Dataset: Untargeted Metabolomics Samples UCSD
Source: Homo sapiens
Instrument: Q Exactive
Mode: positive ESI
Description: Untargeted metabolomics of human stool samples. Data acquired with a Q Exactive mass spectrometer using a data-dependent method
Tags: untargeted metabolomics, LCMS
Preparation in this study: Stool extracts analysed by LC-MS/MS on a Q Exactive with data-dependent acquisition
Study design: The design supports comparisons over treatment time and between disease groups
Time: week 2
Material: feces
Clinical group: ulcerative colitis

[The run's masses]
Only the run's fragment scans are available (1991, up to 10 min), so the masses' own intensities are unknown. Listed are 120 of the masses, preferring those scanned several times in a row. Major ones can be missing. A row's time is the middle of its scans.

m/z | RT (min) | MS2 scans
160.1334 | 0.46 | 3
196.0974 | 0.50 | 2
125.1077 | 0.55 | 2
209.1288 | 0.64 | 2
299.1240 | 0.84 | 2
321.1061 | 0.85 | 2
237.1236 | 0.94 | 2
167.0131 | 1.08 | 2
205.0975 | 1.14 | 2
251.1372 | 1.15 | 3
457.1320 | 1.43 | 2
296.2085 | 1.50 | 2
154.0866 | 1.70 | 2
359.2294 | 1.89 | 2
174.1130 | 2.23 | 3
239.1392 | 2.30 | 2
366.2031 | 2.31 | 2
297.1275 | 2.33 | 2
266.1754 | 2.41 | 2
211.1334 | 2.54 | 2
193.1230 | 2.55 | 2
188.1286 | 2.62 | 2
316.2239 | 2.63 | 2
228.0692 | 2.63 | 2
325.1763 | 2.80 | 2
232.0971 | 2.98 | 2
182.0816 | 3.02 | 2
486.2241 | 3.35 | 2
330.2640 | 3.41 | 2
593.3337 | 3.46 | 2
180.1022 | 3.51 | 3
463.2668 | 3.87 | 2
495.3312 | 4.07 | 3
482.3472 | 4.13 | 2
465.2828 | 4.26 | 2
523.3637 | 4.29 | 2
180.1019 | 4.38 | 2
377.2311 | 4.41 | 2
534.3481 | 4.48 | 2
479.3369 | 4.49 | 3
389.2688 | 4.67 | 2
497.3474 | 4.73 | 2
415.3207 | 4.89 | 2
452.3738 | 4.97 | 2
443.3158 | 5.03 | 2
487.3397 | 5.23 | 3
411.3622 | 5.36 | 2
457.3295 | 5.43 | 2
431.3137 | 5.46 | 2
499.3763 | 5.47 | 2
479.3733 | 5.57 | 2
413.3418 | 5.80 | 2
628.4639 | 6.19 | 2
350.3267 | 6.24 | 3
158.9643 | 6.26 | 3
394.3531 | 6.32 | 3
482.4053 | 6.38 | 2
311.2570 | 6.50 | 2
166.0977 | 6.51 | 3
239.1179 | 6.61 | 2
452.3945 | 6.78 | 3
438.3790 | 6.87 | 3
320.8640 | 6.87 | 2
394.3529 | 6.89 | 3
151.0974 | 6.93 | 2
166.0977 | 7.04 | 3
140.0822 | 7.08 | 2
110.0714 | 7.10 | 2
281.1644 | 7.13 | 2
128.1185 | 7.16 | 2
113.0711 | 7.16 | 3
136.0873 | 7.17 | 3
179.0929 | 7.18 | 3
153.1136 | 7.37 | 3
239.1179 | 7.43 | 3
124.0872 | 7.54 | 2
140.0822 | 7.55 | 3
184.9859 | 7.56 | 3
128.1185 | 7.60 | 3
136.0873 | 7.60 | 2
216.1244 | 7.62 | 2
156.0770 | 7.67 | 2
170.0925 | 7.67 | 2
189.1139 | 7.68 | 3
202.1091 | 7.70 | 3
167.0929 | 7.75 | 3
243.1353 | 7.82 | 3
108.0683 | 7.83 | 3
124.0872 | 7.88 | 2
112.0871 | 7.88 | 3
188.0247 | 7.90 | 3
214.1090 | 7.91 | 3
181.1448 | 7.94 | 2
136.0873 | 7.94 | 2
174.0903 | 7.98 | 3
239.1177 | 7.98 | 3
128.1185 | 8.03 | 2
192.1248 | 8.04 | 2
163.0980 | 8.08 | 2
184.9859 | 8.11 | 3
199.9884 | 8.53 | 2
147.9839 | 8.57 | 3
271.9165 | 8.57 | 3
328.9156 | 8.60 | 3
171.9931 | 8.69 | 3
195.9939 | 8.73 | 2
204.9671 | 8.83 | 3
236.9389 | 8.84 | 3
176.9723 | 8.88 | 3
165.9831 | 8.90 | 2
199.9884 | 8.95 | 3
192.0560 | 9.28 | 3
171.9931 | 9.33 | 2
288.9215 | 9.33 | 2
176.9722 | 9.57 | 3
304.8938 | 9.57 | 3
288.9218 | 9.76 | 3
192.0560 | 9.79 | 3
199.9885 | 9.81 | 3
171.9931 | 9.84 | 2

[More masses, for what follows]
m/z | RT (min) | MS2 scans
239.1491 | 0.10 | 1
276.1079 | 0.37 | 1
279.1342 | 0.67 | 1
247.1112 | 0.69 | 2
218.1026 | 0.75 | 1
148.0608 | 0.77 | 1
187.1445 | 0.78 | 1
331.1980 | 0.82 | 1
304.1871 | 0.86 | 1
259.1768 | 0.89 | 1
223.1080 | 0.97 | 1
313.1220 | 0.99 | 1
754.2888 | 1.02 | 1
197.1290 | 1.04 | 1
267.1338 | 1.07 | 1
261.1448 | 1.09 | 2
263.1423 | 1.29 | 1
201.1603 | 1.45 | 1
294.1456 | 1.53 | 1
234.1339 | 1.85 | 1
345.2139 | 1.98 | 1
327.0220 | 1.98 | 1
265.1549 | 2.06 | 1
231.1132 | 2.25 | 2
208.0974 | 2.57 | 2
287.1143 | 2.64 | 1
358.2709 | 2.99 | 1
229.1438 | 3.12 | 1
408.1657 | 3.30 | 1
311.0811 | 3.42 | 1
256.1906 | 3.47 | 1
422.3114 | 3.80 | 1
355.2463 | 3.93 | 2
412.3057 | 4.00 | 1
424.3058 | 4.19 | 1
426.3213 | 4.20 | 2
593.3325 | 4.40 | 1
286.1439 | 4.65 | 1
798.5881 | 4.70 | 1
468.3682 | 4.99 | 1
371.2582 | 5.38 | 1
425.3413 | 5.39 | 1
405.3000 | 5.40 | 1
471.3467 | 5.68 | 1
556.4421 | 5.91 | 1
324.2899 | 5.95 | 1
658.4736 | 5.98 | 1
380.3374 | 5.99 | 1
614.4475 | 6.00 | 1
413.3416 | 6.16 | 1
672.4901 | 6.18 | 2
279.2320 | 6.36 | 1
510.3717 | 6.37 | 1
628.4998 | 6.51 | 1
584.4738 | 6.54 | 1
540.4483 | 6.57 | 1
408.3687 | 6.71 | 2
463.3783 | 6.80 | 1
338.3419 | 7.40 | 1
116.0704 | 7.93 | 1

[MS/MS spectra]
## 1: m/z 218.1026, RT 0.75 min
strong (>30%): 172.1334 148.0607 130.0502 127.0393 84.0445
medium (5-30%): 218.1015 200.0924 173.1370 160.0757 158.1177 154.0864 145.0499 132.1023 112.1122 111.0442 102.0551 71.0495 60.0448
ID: Tentatively 2-(butanoylamino)pentanedioic acid, CCCC(=O)NC(CCC(=O)O)C(=O)O (C9H15NO5, [M+H]+). Likely class: Carboxylic acids and derivatives.
Peak assignments: 60.0448 = C2H6NO+; 71.0495 = C4H7O+; 84.0445 = C4H6NO+; 102.0551 = C4H8NO2+; 111.0442 = C6H7O2+; 112.1122 = C7H14N+; 127.0393 = C6H7O3+; 130.0502 = C5H8NO3+; 132.1023 = C6H14NO2+; 145.0499 = C6H9O4+; 148.0607 = C5H10NO4+; 154.0864 = C8H12NO2+; 200.0924 = C9H14NO4+; 218.1015 = C9H16NO5+ (precursor)
Chance of each structure for C9H15NO5 [M+H]+: 2-(butanoylamino)pentanedioic acid, CCCC(=O)NC(CCC(=O)O)C(=O)O (65%); none of these (35%)

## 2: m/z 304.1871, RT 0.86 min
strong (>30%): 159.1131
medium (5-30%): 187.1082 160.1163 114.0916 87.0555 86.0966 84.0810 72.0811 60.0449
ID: [M+H]+ of C13H25N3O5; a weak lead is Ser-Val-Val, CC(C)C(NC(=O)C(NC(=O)C(N)CO)C(C)C)C(=O)O or something close to it.
Peak assignments: 60.0449 = C2H6NO+; 72.0811 = C4H10N+; 84.0810 = C5H10N+; 86.0966 = C5H12N+; 87.0555 = C3H7N2O+; 114.0916 = C6H12NO+; 159.1131 = C7H15N2O2+; 187.1082 = C8H15N2O3+

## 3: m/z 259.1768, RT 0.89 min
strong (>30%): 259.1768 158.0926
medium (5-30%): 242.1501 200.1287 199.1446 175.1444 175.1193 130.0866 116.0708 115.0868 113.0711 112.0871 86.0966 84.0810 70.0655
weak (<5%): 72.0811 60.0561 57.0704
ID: Tentative: Arg-C5:0 (C11H22N4O3, [M+H]+), C(C)CCC(=O)NC(CCCNC(=N)N)C(=O)O, or a close isomer.
Peak assignments: 57.0704 = C4H9+; 70.0655 = C4H8N+; 72.0811 = C4H10N+; 86.0966 = C5H12N+; 112.0871 = C5H10N3+; 113.0711 = C5H9N2O+; 115.0868 = C5H11N2O+; 116.0708 = C5H10NO2+; 158.0926 = C6H12N3O2+; 175.1193 = C6H15N4O2+; 199.1446 = C10H19N2O2+; 200.1287 = C10H18NO3+; 242.1501 = C11H20N3O3+; 259.1768 = C11H23N4O3+ (precursor)

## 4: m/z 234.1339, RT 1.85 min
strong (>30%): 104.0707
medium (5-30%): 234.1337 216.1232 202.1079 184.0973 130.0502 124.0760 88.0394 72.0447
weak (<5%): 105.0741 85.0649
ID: Tentatively Methyl pantothenate, COC(=O)CCNC(=O)C(O)C(C)(C)CO (C10H19NO5, [M+H]+). Likely class: Carboxylic acids and derivatives.
Peak assignments: 72.0447 = C3H6NO+; 85.0649 = C5H9O+; 88.0394 = C3H6NO2+; 104.0707 = C4H10NO2+; 124.0760 = C7H10NO+; 130.0502 = C5H8NO3+; 184.0973 = C9H14NO3+; 202.1079 = C9H16NO4+; 216.1232 = C10H18NO4+; 234.1337 = C10H20NO5+ (precursor)
Chance of each structure for C10H19NO5 [M+H]+: Methyl pantothenate, COC(=O)CCNC(=O)C(O)C(C)(C)CO (65%); none of these (35%)

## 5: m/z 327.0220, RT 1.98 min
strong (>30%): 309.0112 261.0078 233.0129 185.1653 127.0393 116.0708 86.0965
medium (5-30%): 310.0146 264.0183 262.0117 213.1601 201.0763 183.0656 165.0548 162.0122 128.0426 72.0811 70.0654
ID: [M+H]+ of C11H10N4O4S2, probably Hirudonucleodisulfide b, CSc1c(C(O)CO)sc2nc3[nH]c(=O)[nH]c(=O)c3nc12. Likely class: Pteridines and derivatives.
Peak assignments: 127.0393 = C6H7O3+; 162.0122 = C7H4N3S+; 165.0548 = C9H9O3+; 233.0129 = C9H5N4O2S+; 309.0112 = C11H9N4O3S2+
Chance of each structure for C11H10N4O4S2 [M+H]+: Hirudonucleodisulfide b, CSc1c(C(O)CO)sc2nc3[nH]c(=O)[nH]c(=O)c3nc12 (72%); none of these (28%)

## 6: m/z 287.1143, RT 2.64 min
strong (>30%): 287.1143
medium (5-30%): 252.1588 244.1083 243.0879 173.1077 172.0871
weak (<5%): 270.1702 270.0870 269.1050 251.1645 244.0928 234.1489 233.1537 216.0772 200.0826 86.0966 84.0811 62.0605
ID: Tentatively 10-(2-hydroxyethyl)-7,8-dimethylbenzo[g]pteridine-2,4-dione, Cc1cc2nc3c(=O)[nH]c(=O)nc-3n(CCO)c2cc1C (C14H14N4O3, [M+H]+). Likely class: Pteridines and derivatives.
Peak assignments: 62.0605 = C2H8NO+; 84.0811 = C5H10N+; 172.0871 = C10H10N3+; 173.1077 = C11H13N2+; 200.0826 = C11H10N3O+; 216.0772 = C11H10N3O2+; 243.0879 = C12H11N4O2+; 244.1083 = C13H14N3O2+; 270.0870 = C14H12N3O3+; 287.1143 = C14H15N4O3+ (precursor)
Chance of each structure for C14H14N4O3 [M+H]+: 10-(2-hydroxyethyl)-7,8-dimethylbenzo[g]pteridine-2,4-dione, Cc1cc2nc3c(=O)[nH]c(=O)nc-3n(CCO)c2cc1C (66%); none of these (34%)

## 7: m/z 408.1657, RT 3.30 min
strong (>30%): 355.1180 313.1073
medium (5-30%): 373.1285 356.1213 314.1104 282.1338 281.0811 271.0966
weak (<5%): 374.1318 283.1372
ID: Tentatively COc1cc(CCC(=O)O)cc(-c2cc(CCC(=O)O)cc(OC)c2O)c1O (C20H22O8, [M+NH4]+). Likely class: Phenylpropanoic acids.
Peak assignments: 271.0966 = C16H15O4+; 281.0811 = C17H13O4+; 282.1338 = C14H20NO5+; 313.1073 = C18H17O5+; 355.1180 = C20H19O6+; 373.1285 = C20H21O7+
Chance of each structure for C20H22O8 [M+NH4]+: COc1cc(CCC(=O)O)cc(-c2cc(CCC(=O)O)cc(OC)c2O)c1O (63%); none of these (37%)

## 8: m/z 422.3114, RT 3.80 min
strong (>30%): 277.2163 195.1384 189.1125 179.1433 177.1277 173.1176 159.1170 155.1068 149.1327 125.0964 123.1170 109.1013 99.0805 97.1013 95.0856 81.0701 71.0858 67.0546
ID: Likely the lipid MG 18:1;O3 (C21H40O7, [M+NH4]+).
Peak assignments: 67.0546 = C5H7+; 71.0858 = C5H11+; 81.0701 = C6H9+; 95.0856 = C7H11+; 97.1013 = C7H13+; 99.0805 = C6H11O+; 109.1013 = C8H13+; 123.1170 = C9H15+; 125.0964 = C8H13O+; 149.1327 = C11H17+; 155.1068 = C9H15O2+; 159.1170 = C12H15+; 173.1176 = C9H17O3+; 177.1277 = C12H17O+; 179.1433 = C12H19O+; 189.1125 = C9H17O4+; 195.1384 = C12H19O2+; 277.2163 = C18H29O2+

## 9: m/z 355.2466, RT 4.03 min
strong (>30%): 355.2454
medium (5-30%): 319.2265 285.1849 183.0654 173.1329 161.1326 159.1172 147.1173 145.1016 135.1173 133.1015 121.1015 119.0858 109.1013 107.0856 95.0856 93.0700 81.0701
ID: [M+H]+ of C20H34O5; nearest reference CC1CCC2(CO)C(C(=O)O)=CCCC2C1(C)CCC(CO)CCO, or a close isomer. Belongs to Lipids and lipid-like molecules / Prenol lipids.
Peak assignments: 81.0701 = C6H9+; 93.0700 = C7H9+; 95.0856 = C7H11+; 107.0856 = C8H11+; 109.1013 = C8H13+; 119.0858 = C9H11+; 121.1015 = C9H13+; 133.1015 = C10H13+; 135.1173 = C10H15+; 145.1016 = C11H13+; 147.1173 = C11H15+; 159.1172 = C12H15+; 161.1326 = C12H17+; 173.1329 = C13H17+; 355.2454 = C20H35O5+ (precursor)

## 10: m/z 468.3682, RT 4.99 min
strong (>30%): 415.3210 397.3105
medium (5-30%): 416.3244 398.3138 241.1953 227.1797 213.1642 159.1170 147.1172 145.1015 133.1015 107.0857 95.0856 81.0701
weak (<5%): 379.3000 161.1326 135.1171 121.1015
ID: [M+NH4]+ of trihydroxycholestanoic acid (C27H46O5); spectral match. CC(CCCC(C)C1CCC2C3C(O)CC4CC(O)CCC4(C)C3CC(O)C12C)C(=O)O. Compound class: Lipids and lipid-like molecules / Steroids and steroid derivatives.
Peak assignments: 81.0701 = C6H9+; 95.0856 = C7H11+; 107.0857 = C8H11+; 121.1015 = C9H13+; 133.1015 = C10H13+; 135.1171 = C10H15+; 145.1015 = C11H13+; 147.1172 = C11H15+; 159.1170 = C12H15+; 161.1326 = C12H17+; 213.1642 = C16H21+; 227.1797 = C17H23+; 241.1953 = C18H25+; 379.3000 = C27H39O+; 397.3105 = C27H41O2+; 415.3210 = C27H43O3+

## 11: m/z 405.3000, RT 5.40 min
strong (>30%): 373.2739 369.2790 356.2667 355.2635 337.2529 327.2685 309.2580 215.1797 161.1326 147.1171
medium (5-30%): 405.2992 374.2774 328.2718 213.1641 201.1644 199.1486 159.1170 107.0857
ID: C25H40O4, seen as [M+H]+. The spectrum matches methyl (3alpha)-3-hydroxy-12-oxocholan-24-oate, C1CC(O)CC2CCC3C(CC(=O)C4(C)C(C(C)CCC(=O)OC)CCC34)C12C (MSI level 2).
Peak assignments: 107.0857 = C8H11+; 147.1171 = C11H15+; 159.1170 = C12H15+; 161.1326 = C12H17+; 199.1486 = C15H19+; 201.1644 = C15H21+; 213.1641 = C16H21+; 215.1797 = C16H23+; 309.2580 = C23H33+; 327.2685 = C23H35O+; 337.2529 = C24H33O+; 355.2635 = C24H35O2+; 369.2790 = C25H37O2+; 373.2739 = C24H37O3+; 405.2992 = C25H41O4+ (precursor)

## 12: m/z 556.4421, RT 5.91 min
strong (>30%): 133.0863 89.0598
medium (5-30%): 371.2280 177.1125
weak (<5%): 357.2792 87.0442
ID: [M+NH4]+ of C28H58O9; probably Octaethylene glycol monododecyl ether, CCCCCCCCCCCCOCCOCCOCCOCCOCCOCCOCCOCCO or a near isomer. Likely class: Organooxygen compounds.
Peak assignments: 87.0442 = C4H7O2+; 89.0598 = C4H9O2+; 133.0863 = C6H13O3+; 177.1125 = C8H17O4+; 371.2280 = C16H35O9+

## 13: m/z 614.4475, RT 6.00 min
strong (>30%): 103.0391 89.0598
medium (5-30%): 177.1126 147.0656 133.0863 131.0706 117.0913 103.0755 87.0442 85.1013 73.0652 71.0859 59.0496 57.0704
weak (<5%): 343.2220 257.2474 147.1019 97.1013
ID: [M+NH4]+ of C30H60O11; probably CCCCCCCCCCCCOCCOCCOCCOCCOCCOCCOCCOCCOCC(=O)O or a near isomer. Likely class: Carboxylic acids and derivatives.
Peak assignments: 57.0704 = C4H9+; 59.0496 = C3H7O+; 71.0859 = C5H11+; 73.0652 = C4H9O+; 85.1013 = C6H13+; 87.0442 = C4H7O2+; 89.0598 = C4H9O2+; 97.1013 = C7H13+; 103.0391 = C4H7O3+; 103.0755 = C5H11O2+; 117.0913 = C6H13O2+; 131.0706 = C6H11O3+; 133.0863 = C6H13O3+; 147.0656 = C6H11O4+; 147.1019 = C7H15O3+; 177.1126 = C8H17O4+; 257.2474 = C16H33O2+

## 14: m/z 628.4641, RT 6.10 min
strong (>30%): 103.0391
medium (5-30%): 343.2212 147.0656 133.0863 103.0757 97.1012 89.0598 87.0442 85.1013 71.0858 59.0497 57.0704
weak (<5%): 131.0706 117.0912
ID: [M+NH4]+ of C31H62O11; a weak lead is CCCCCCCCCCCCCOCCOCCOCCOCCOCCOCCOCCOCCOCC(=O)O or something close to it. Likely class: Carboxylic acids and derivatives.
Peak assignments: 57.0704 = C4H9+; 59.0497 = C3H7O+; 71.0858 = C5H11+; 85.1013 = C6H13+; 87.0442 = C4H7O2+; 89.0598 = C4H9O2+; 97.1012 = C7H13+; 103.0391 = C4H7O3+; 103.0757 = C5H11O2+; 117.0912 = C6H13O2+; 131.0706 = C6H11O3+; 133.0863 = C6H13O3+; 147.0656 = C6H11O4+

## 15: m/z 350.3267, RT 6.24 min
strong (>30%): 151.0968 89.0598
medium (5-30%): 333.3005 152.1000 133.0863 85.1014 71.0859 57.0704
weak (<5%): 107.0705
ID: [M+NH4]+ of C19H40O4; a weak lead is 2-[2-(2-tridecoxyethoxy)ethoxy]ethanol, CCCCCCCCCCCCCOCCOCCOCCO or something close to it. Likely class: Organooxygen compounds.
Peak assignments: 57.0704 = C4H9+; 71.0859 = C5H11+; 85.1014 = C6H13+; 107.0705 = C4H11O3+; 151.0968 = C6H15O4+; 333.3005 = C19H41O4+

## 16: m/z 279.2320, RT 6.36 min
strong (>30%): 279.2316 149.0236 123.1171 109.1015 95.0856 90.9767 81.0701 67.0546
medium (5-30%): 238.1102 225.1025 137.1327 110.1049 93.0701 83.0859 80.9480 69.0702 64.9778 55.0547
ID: Tentatively the lipid FA 18:2;O (C18H32O3, [M+H-H2O]+).
Peak assignments: 55.0547 = C4H7+; 67.0546 = C5H7+; 69.0702 = C5H9+; 81.0701 = C6H9+; 83.0859 = C6H11+; 93.0701 = C7H9+; 95.0856 = C7H11+; 109.1015 = C8H13+; 123.1171 = C9H15+; 137.1327 = C10H17+; 279.2316 = C18H31O2+ (precursor)

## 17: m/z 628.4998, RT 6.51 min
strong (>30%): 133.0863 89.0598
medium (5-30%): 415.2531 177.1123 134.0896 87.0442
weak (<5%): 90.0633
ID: [M+NH4]+ of C32H66O10; a weak lead is CCCCCCCCCCCCCCOCCOCCOCCOCCOCCOCCOCCOCCOCCO or something close to it. Likely class: Organooxygen compounds.
Peak assignments: 87.0442 = C4H7O2+; 89.0598 = C4H9O2+; 133.0863 = C6H13O3+; 177.1123 = C8H17O4+; 415.2531 = C18H39O10+

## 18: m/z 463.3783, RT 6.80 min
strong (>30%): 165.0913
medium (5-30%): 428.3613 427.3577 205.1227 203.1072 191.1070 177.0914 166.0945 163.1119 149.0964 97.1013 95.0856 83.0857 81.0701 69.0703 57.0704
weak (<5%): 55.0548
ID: [M+H]+ of C29H50O4; a weak lead is Cc1c(C)c2c(c(C)c1O)CCC(C)(CCCC(C)CCCC(C)(O)CCCC(C)(C)O)O2 or something close to it. Likely class: Prenol lipids.
Peak assignments: 55.0548 = C4H7+; 57.0704 = C4H9+; 69.0703 = C5H9+; 81.0701 = C6H9+; 83.0857 = C6H11+; 95.0856 = C7H11+; 97.1013 = C7H13+; 149.0964 = C10H13O+; 163.1119 = C11H15O+; 165.0913 = C10H13O2+; 177.0914 = C11H13O2+; 191.1070 = C12H15O2+; 203.1072 = C13H15O2+; 205.1227 = C13H17O2+; 427.3577 = C29H47O2+
Chance of each structure for C29H50O4 [M+H]+: Cc1c(C)c2c(c(C)c1O)CCC(C)(CCCC(C)CCCC(C)(O)CCCC(C)(C)O)O2 (15%); Cc1c(C)c2c(c(C)c1O)CCC(C)(CCCC(C)CC(O)CC(C)CCCC(C)(C)O)O2 (5%); none of these (80%)

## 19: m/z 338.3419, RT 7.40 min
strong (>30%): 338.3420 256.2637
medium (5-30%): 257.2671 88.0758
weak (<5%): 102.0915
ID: [M+H]+ of C22H43NO; probably N-cyclohexylhexadecanamide, CCCCCCCCCCCCCCCC(=O)NC1CCCCC1 or a near isomer. Likely class: Fatty Acyls.
Peak assignments: 88.0758 = C4H10NO+; 102.0915 = C5H12NO+; 256.2637 = C16H34NO+; 338.3420 = C22H44NO+ (precursor)

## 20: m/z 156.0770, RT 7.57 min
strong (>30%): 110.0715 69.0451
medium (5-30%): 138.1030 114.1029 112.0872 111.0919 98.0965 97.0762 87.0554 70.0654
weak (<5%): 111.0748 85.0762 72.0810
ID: Tentatively histidine, NC(Cc1c[nH]cn1)C(=O)O (C6H9N3O2, [M+H]+).
Peak assignments: 69.0451 = C3H5N2+; 70.0654 = C4H8N+; 72.0810 = C4H10N+; 85.0762 = C4H9N2+; 87.0554 = C3H7N2O+; 97.0762 = C5H9N2+; 110.0715 = C5H8N3+; 112.0872 = C5H10N3+
Chance of each structure for C6H9N3O2 [M+H]+: histidine, NC(Cc1c[nH]cn1)C(=O)O (63%); none of these (37%)

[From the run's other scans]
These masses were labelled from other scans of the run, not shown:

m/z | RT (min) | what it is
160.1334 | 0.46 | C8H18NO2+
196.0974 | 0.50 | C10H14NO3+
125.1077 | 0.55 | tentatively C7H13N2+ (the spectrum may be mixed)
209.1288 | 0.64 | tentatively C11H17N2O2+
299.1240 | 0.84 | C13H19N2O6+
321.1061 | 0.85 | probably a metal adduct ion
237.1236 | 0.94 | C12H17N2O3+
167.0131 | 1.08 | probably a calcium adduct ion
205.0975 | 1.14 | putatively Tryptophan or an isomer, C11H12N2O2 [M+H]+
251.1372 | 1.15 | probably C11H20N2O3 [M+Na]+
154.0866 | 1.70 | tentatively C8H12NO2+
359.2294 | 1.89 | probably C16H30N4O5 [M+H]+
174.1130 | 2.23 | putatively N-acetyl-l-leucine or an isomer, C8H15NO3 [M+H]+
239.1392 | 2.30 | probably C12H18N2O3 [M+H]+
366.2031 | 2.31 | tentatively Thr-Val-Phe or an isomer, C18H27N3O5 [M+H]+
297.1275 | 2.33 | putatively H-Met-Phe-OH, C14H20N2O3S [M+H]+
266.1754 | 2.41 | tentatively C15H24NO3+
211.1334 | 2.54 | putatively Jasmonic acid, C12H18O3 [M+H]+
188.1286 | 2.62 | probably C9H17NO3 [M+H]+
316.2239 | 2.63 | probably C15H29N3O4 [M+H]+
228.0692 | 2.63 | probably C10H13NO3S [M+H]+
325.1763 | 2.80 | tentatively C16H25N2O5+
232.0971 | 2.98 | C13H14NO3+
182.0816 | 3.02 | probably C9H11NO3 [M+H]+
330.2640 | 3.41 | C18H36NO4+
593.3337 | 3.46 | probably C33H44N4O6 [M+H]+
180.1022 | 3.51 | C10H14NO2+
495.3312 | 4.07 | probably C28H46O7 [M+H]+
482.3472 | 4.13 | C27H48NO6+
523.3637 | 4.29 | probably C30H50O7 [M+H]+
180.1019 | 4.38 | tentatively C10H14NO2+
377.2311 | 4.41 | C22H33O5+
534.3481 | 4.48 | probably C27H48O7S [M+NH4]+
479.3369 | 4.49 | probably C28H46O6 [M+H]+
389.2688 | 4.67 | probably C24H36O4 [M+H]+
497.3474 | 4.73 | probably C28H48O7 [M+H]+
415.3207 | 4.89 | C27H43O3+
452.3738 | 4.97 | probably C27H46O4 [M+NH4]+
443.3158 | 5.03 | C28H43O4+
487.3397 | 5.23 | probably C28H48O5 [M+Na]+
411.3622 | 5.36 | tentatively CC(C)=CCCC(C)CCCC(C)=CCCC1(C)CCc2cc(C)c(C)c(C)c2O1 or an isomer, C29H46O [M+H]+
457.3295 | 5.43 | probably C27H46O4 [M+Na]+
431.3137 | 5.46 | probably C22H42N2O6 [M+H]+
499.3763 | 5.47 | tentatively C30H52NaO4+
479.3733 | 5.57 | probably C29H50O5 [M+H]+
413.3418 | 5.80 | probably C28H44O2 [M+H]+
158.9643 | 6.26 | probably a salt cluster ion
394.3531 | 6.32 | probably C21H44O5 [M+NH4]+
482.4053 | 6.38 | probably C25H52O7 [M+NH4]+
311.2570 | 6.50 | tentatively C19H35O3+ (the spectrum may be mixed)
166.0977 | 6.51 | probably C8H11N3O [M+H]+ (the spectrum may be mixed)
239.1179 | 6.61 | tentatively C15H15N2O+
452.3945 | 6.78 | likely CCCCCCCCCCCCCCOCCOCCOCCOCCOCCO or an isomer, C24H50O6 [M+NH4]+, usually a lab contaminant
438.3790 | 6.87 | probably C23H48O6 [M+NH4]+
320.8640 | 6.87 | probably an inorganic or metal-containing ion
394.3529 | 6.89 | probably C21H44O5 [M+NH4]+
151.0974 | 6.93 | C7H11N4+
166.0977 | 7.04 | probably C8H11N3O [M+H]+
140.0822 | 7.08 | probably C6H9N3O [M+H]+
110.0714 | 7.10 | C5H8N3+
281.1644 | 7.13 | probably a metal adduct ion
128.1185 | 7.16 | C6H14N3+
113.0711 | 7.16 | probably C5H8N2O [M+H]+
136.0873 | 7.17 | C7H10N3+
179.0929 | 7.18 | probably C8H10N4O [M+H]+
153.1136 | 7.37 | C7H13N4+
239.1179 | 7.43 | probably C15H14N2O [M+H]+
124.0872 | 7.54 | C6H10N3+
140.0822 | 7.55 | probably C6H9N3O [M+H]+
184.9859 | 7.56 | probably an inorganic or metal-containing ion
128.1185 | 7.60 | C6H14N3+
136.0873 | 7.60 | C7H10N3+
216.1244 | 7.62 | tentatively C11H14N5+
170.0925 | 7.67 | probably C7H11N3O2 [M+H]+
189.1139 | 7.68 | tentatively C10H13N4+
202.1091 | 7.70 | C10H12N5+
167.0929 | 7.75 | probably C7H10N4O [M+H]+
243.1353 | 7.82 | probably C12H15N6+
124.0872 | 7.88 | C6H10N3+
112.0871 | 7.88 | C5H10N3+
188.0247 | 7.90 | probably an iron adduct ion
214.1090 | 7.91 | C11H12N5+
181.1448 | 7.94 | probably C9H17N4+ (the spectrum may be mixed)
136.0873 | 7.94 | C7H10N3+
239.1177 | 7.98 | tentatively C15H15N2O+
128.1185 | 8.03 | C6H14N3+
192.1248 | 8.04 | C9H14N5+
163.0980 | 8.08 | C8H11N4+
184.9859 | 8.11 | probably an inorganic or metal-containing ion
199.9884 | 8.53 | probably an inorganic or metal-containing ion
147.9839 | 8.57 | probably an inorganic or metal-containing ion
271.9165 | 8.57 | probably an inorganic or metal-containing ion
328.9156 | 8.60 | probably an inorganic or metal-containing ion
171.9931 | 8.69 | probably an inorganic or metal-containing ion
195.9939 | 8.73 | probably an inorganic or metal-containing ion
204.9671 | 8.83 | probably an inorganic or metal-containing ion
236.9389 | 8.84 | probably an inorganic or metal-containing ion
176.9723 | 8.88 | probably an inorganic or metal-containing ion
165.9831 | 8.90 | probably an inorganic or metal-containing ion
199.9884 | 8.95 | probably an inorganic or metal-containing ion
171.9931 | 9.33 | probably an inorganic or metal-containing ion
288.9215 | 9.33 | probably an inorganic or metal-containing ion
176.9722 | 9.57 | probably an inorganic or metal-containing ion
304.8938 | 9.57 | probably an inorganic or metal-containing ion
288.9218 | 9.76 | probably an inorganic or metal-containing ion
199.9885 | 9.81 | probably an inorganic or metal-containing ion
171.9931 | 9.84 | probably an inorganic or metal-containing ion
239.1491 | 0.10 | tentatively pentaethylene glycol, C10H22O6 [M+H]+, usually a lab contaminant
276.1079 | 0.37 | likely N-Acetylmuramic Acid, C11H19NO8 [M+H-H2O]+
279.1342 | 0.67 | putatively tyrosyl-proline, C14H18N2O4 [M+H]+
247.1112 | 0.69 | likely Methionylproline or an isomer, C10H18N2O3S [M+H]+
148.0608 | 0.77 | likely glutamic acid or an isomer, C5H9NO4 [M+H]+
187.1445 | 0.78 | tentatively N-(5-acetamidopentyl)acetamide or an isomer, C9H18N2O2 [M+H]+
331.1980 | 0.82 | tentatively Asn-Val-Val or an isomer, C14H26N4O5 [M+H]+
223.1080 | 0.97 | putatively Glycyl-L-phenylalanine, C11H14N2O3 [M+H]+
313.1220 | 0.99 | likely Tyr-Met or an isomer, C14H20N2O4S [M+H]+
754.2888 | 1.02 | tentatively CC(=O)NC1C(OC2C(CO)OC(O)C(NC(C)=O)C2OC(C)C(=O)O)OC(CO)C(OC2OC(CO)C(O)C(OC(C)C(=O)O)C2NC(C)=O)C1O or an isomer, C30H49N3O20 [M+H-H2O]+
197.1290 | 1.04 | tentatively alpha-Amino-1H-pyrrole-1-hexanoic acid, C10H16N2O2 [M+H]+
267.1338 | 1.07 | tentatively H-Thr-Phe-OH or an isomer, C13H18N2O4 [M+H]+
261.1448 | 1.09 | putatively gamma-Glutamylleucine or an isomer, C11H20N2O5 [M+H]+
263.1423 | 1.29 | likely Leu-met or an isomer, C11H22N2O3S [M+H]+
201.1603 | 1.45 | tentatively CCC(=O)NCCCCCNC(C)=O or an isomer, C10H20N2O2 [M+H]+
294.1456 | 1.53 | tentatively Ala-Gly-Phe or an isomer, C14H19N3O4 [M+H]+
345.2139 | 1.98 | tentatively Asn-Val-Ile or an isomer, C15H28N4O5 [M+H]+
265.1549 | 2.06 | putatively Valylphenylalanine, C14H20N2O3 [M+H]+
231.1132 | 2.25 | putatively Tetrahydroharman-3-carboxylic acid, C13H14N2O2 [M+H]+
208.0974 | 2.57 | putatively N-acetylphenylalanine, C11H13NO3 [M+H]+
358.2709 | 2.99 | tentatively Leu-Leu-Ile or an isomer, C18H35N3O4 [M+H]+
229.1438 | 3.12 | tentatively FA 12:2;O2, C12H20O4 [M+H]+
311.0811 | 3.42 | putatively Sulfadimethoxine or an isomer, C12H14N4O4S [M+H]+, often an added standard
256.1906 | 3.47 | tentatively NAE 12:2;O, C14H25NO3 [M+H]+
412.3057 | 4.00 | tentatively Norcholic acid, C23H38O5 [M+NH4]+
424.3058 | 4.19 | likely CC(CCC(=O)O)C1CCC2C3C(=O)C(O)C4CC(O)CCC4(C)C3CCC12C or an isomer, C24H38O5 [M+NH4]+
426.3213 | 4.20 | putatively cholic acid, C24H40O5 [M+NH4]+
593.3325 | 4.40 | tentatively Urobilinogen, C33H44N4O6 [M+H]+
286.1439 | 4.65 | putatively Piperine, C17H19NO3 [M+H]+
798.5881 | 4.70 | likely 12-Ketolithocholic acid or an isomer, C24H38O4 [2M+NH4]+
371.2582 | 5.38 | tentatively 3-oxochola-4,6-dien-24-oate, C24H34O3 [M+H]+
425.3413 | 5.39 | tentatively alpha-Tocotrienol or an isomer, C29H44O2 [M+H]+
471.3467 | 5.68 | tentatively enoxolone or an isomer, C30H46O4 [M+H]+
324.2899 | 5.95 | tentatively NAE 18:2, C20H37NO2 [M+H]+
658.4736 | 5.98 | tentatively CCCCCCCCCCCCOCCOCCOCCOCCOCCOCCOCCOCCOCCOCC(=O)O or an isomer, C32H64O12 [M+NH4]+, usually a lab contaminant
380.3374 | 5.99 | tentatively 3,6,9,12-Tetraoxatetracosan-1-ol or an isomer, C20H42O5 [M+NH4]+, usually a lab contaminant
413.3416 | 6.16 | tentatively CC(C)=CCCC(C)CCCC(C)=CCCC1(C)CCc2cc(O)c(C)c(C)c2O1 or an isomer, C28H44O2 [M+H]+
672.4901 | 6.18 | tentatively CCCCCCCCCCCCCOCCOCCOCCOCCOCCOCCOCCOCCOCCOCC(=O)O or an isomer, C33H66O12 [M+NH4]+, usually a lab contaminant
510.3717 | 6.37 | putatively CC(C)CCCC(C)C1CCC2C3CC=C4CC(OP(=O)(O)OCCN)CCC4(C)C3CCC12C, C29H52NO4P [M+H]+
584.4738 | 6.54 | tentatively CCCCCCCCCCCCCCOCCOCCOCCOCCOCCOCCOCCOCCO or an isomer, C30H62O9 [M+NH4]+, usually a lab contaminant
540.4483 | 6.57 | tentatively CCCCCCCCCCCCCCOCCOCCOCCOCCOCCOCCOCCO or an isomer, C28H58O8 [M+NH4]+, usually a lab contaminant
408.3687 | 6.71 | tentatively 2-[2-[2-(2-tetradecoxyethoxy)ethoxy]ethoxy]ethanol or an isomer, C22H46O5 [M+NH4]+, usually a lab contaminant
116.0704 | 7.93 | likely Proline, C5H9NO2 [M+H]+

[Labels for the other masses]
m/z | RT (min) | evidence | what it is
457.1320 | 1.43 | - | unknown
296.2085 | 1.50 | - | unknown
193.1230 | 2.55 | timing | probably [M+H-H2O]+ of the molecule that gives 211.1334 (putatively Jasmonic acid)
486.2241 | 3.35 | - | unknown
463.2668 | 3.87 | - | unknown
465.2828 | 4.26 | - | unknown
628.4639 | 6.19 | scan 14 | tentatively CCCCCCCCCCCCCOCCOCCOCCOCCOCCOCCOCCOCCOCC(=O)O or an isomer, C31H62O11 [M+NH4]+, usually a lab contaminant
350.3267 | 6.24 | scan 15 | tentatively 2-[2-(2-tridecoxyethoxy)ethoxy]ethanol or an isomer, C19H40O4 [M+NH4]+, usually a lab contaminant
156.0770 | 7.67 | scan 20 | tentatively histidine, C6H9N3O2 [M+H]+
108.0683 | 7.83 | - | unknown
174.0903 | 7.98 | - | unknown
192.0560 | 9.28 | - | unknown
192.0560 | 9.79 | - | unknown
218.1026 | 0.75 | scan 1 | tentatively 2-(butanoylamino)pentanedioic acid, C9H15NO5 [M+H]+
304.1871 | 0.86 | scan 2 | tentatively Ser-Val-Val or an isomer, C13H25N3O5 [M+H]+
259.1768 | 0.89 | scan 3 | tentatively Arg-C5:0 or an isomer, C11H22N4O3 [M+H]+
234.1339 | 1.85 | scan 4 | tentatively Methyl pantothenate, C10H19NO5 [M+H]+
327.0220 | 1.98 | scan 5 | likely Hirudonucleodisulfide b, C11H10N4O4S2 [M+H]+
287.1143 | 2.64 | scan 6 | tentatively 10-(2-hydroxyethyl)-7,8-dimethylbenzo[g]pteridine-2,4-dione, C14H14N4O3 [M+H]+
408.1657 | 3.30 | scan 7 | tentatively COc1cc(CCC(=O)O)cc(-c2cc(CCC(=O)O)cc(OC)c2O)c1O, C20H22O8 [M+NH4]+
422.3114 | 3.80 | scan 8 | likely MG 18:1;O3, C21H40O7 [M+NH4]+
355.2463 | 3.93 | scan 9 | tentatively CC1CCC2(CO)C(C(=O)O)=CCCC2C1(C)CCC(CO)CCO or an isomer, C20H34O5 [M+H]+
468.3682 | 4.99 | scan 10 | putatively trihydroxycholestanoic acid, C27H46O5 [M+NH4]+
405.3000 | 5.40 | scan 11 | putatively methyl (3alpha)-3-hydroxy-12-oxocholan-24-oate, C25H40O4 [M+H]+
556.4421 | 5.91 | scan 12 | likely Octaethylene glycol monododecyl ether or an isomer, C28H58O9 [M+NH4]+, usually a lab contaminant
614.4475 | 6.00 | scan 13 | likely CCCCCCCCCCCCOCCOCCOCCOCCOCCOCCOCCOCCOCC(=O)O or an isomer, C30H60O11 [M+NH4]+, usually a lab contaminant
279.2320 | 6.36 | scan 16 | tentatively FA 18:2;O, C18H32O3 [M+H-H2O]+
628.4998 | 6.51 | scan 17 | tentatively CCCCCCCCCCCCCCOCCOCCOCCOCCOCCOCCOCCOCCOCCO or an isomer, C32H66O10 [M+NH4]+, usually a lab contaminant
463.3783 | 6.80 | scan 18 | tentatively Cc1c(C)c2c(c(C)c1O)CCC(C)(CCCC(C)CCCC(C)(O)CCCC(C)(C)O)O2 or an isomer, C29H50O4 [M+H]+
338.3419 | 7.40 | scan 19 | likely N-cyclohexylhexadecanamide or an isomer, C22H43NO [M+H]+, usually a lab contaminant

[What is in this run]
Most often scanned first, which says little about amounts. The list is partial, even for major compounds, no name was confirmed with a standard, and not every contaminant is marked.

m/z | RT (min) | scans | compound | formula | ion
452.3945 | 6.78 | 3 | likely CCCCCCCCCCCCCCOCCOCCOCCOCCOCCO or an isomer, usually a lab contaminant | C24H50O6 | [M+NH4]+
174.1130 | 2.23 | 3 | putatively N-acetyl-l-leucine or an isomer | C8H15NO3 | [M+H]+
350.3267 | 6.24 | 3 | tentatively 2-[2-(2-tridecoxyethoxy)ethoxy]ethanol or an isomer, usually a lab contaminant | C19H40O4 | [M+NH4]+
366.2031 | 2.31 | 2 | tentatively Thr-Val-Phe or an isomer | C18H27N3O5 | [M+H]+
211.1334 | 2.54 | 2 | putatively Jasmonic acid | C12H18O3 | [M+H]+
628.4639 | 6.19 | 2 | tentatively CCCCCCCCCCCCCOCCOCCOCCOCCOCCOCCOCCOCCOCC(=O)O or an isomer, usually a lab contaminant | C31H62O11 | [M+NH4]+
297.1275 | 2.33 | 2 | putatively H-Met-Phe-OH | C14H20N2O3S | [M+H]+
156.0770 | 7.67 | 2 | tentatively histidine | C6H9N3O2 | [M+H]+
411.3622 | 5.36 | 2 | tentatively CC(C)=CCCC(C)CCCC(C)=CCCC1(C)CCc2cc(C)c(C)c(C)c2O1 or an isomer | C29H46O | [M+H]+
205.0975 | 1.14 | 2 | putatively Tryptophan or an isomer | C11H12N2O2 | [M+H]+
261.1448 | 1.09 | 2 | putatively gamma-Glutamylleucine or an isomer | C11H20N2O5 | [M+H]+
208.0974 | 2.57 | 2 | putatively N-acetylphenylalanine | C11H13NO3 | [M+H]+
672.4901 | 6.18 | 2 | tentatively CCCCCCCCCCCCCOCCOCCOCCOCCOCCOCCOCCOCCOCCOCC(=O)O or an isomer, usually a lab contaminant | C33H66O12 | [M+NH4]+
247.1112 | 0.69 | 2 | likely Methionylproline or an isomer | C10H18N2O3S | [M+H]+
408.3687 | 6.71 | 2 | tentatively 2-[2-[2-(2-tetradecoxyethoxy)ethoxy]ethoxy]ethanol or an isomer, usually a lab contaminant | C22H46O5 | [M+NH4]+
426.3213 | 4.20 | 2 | putatively cholic acid | C24H40O5 | [M+NH4]+
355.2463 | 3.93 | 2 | tentatively CC1CCC2(CO)C(C(=O)O)=CCCC2C1(C)CCC(CO)CCO or an isomer | C20H34O5 | [M+H]+
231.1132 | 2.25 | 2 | putatively Tetrahydroharman-3-carboxylic acid | C13H14N2O2 | [M+H]+
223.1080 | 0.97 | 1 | putatively Glycyl-L-phenylalanine | C11H14N2O3 | [M+H]+
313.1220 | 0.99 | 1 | likely Tyr-Met or an isomer | C14H20N2O4S | [M+H]+
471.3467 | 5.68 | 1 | tentatively enoxolone or an isomer | C30H46O4 | [M+H]+
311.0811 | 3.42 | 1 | putatively Sulfadimethoxine or an isomer, often an added standard | C12H14N4O4S | [M+H]+
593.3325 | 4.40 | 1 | tentatively Urobilinogen | C33H44N4O6 | [M+H]+
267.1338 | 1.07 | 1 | tentatively H-Thr-Phe-OH or an isomer | C13H18N2O4 | [M+H]+
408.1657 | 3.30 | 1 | tentatively COc1cc(CCC(=O)O)cc(-c2cc(CCC(=O)O)cc(OC)c2O)c1O | C20H22O8 | [M+NH4]+
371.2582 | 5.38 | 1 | tentatively 3-oxochola-4,6-dien-24-oate | C24H34O3 | [M+H]+
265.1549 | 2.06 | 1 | putatively Valylphenylalanine | C14H20N2O3 | [M+H]+
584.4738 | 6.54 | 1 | tentatively CCCCCCCCCCCCCCOCCOCCOCCOCCOCCOCCOCCOCCO or an isomer, usually a lab contaminant | C30H62O9 | [M+NH4]+
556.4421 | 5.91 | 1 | likely Octaethylene glycol monododecyl ether or an isomer, usually a lab contaminant | C28H58O9 | [M+NH4]+
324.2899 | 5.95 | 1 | tentatively NAE 18:2 | C20H37NO2 | [M+H]+
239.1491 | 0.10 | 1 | tentatively pentaethylene glycol, usually a lab contaminant | C10H22O6 | [M+H]+
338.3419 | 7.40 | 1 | likely N-cyclohexylhexadecanamide or an isomer, usually a lab contaminant | C22H43NO | [M+H]+
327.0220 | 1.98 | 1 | likely Hirudonucleodisulfide b | C11H10N4O4S2 | [M+H]+
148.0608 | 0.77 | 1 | likely glutamic acid or an isomer | C5H9NO4 | [M+H]+
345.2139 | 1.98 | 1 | tentatively Asn-Val-Ile or an isomer | C15H28N4O5 | [M+H]+
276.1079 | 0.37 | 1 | likely N-Acetylmuramic Acid | C11H19NO8 | [M+H-H2O]+
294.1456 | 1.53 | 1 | tentatively Ala-Gly-Phe or an isomer | C14H19N3O4 | [M+H]+
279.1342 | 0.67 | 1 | putatively tyrosyl-proline | C14H18N2O4 | [M+H]+
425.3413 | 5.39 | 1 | tentatively alpha-Tocotrienol or an isomer | C29H44O2 | [M+H]+
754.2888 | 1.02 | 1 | tentatively CC(=O)NC1C(OC2C(CO)OC(O)C(NC(C)=O)C2OC(C)C(=O)O)OC(CO)C(OC2OC(CO)C(O)C(OC(C)C(=O)O)C2NC(C)=O)C1O or an isomer | C30H49N3O20 | [M+H-H2O]+
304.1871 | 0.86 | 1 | tentatively Ser-Val-Val or an isomer | C13H25N3O5 | [M+H]+
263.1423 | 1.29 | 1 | likely Leu-met or an isomer | C11H22N2O3S | [M+H]+
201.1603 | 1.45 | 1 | tentatively CCC(=O)NCCCCCNC(C)=O or an isomer | C10H20N2O2 | [M+H]+
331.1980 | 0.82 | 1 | tentatively Asn-Val-Val or an isomer | C14H26N4O5 | [M+H]+
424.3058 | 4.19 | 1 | likely CC(CCC(=O)O)C1CCC2C3C(=O)C(O)C4CC(O)CCC4(C)C3CCC12C or an isomer | C24H38O5 | [M+NH4]+
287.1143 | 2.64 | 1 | tentatively 10-(2-hydroxyethyl)-7,8-dimethylbenzo[g]pteridine-2,4-dione | C14H14N4O3 | [M+H]+
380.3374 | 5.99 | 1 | tentatively 3,6,9,12-Tetraoxatetracosan-1-ol or an isomer, usually a lab contaminant | C20H42O5 | [M+NH4]+
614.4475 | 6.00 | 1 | likely CCCCCCCCCCCCOCCOCCOCCOCCOCCOCCOCCOCCOCC(=O)O or an isomer, usually a lab contaminant | C30H60O11 | [M+NH4]+
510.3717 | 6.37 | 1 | putatively CC(C)CCCC(C)C1CCC2C3CC=C4CC(OP(=O)(O)OCCN)CCC4(C)C3CCC12C | C29H52NO4P | [M+H]+
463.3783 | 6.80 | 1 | tentatively Cc1c(C)c2c(c(C)c1O)CCC(C)(CCCC(C)CCCC(C)(O)CCCC(C)(C)O)O2 or an isomer | C29H50O4 | [M+H]+
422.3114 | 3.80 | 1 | likely MG 18:1;O3 | C21H40O7 | [M+NH4]+
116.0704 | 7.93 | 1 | likely Proline | C5H9NO2 | [M+H]+
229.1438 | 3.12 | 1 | tentatively FA 12:2;O2 | C12H20O4 | [M+H]+
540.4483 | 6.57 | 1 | tentatively CCCCCCCCCCCCCCOCCOCCOCCOCCOCCOCCOCCO or an isomer, usually a lab contaminant | C28H58O8 | [M+NH4]+
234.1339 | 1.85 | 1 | tentatively Methyl pantothenate | C10H19NO5 | [M+H]+
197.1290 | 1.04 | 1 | tentatively alpha-Amino-1H-pyrrole-1-hexanoic acid | C10H16N2O2 | [M+H]+
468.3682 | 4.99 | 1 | putatively trihydroxycholestanoic acid | C27H46O5 | [M+NH4]+
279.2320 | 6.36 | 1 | tentatively FA 18:2;O | C18H32O3 | [M+H-H2O]+
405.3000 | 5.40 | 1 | putatively methyl (3alpha)-3-hydroxy-12-oxocholan-24-oate | C25H40O4 | [M+H]+
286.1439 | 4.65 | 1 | putatively Piperine | C17H19NO3 | [M+H]+
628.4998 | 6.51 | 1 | tentatively CCCCCCCCCCCCCCOCCOCCOCCOCCOCCOCCOCCOCCOCCO or an isomer, usually a lab contaminant | C32H66O10 | [M+NH4]+
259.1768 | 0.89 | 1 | tentatively Arg-C5:0 or an isomer | C11H22N4O3 | [M+H]+
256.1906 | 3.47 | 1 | tentatively NAE 12:2;O | C14H25NO3 | [M+H]+
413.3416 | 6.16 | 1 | tentatively CC(C)=CCCC(C)CCCC(C)=CCCC1(C)CCc2cc(O)c(C)c(C)c2O1 or an isomer | C28H44O2 | [M+H]+
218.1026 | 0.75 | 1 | tentatively 2-(butanoylamino)pentanedioic acid | C9H15NO5 | [M+H]+
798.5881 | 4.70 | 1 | likely 12-Ketolithocholic acid or an isomer | C24H38O4 | [2M+NH4]+
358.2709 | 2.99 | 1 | tentatively Leu-Leu-Ile or an isomer | C18H35N3O4 | [M+H]+
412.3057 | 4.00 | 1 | tentatively Norcholic acid | C23H38O5 | [M+NH4]+
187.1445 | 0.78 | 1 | tentatively N-(5-acetamidopentyl)acetamide or an isomer | C9H18N2O2 | [M+H]+
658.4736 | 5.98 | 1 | tentatively CCCCCCCCCCCCOCCOCCOCCOCCOCCOCCOCCOCCOCCOCC(=O)O or an isomer, usually a lab contaminant | C32H64O12 | [M+NH4]+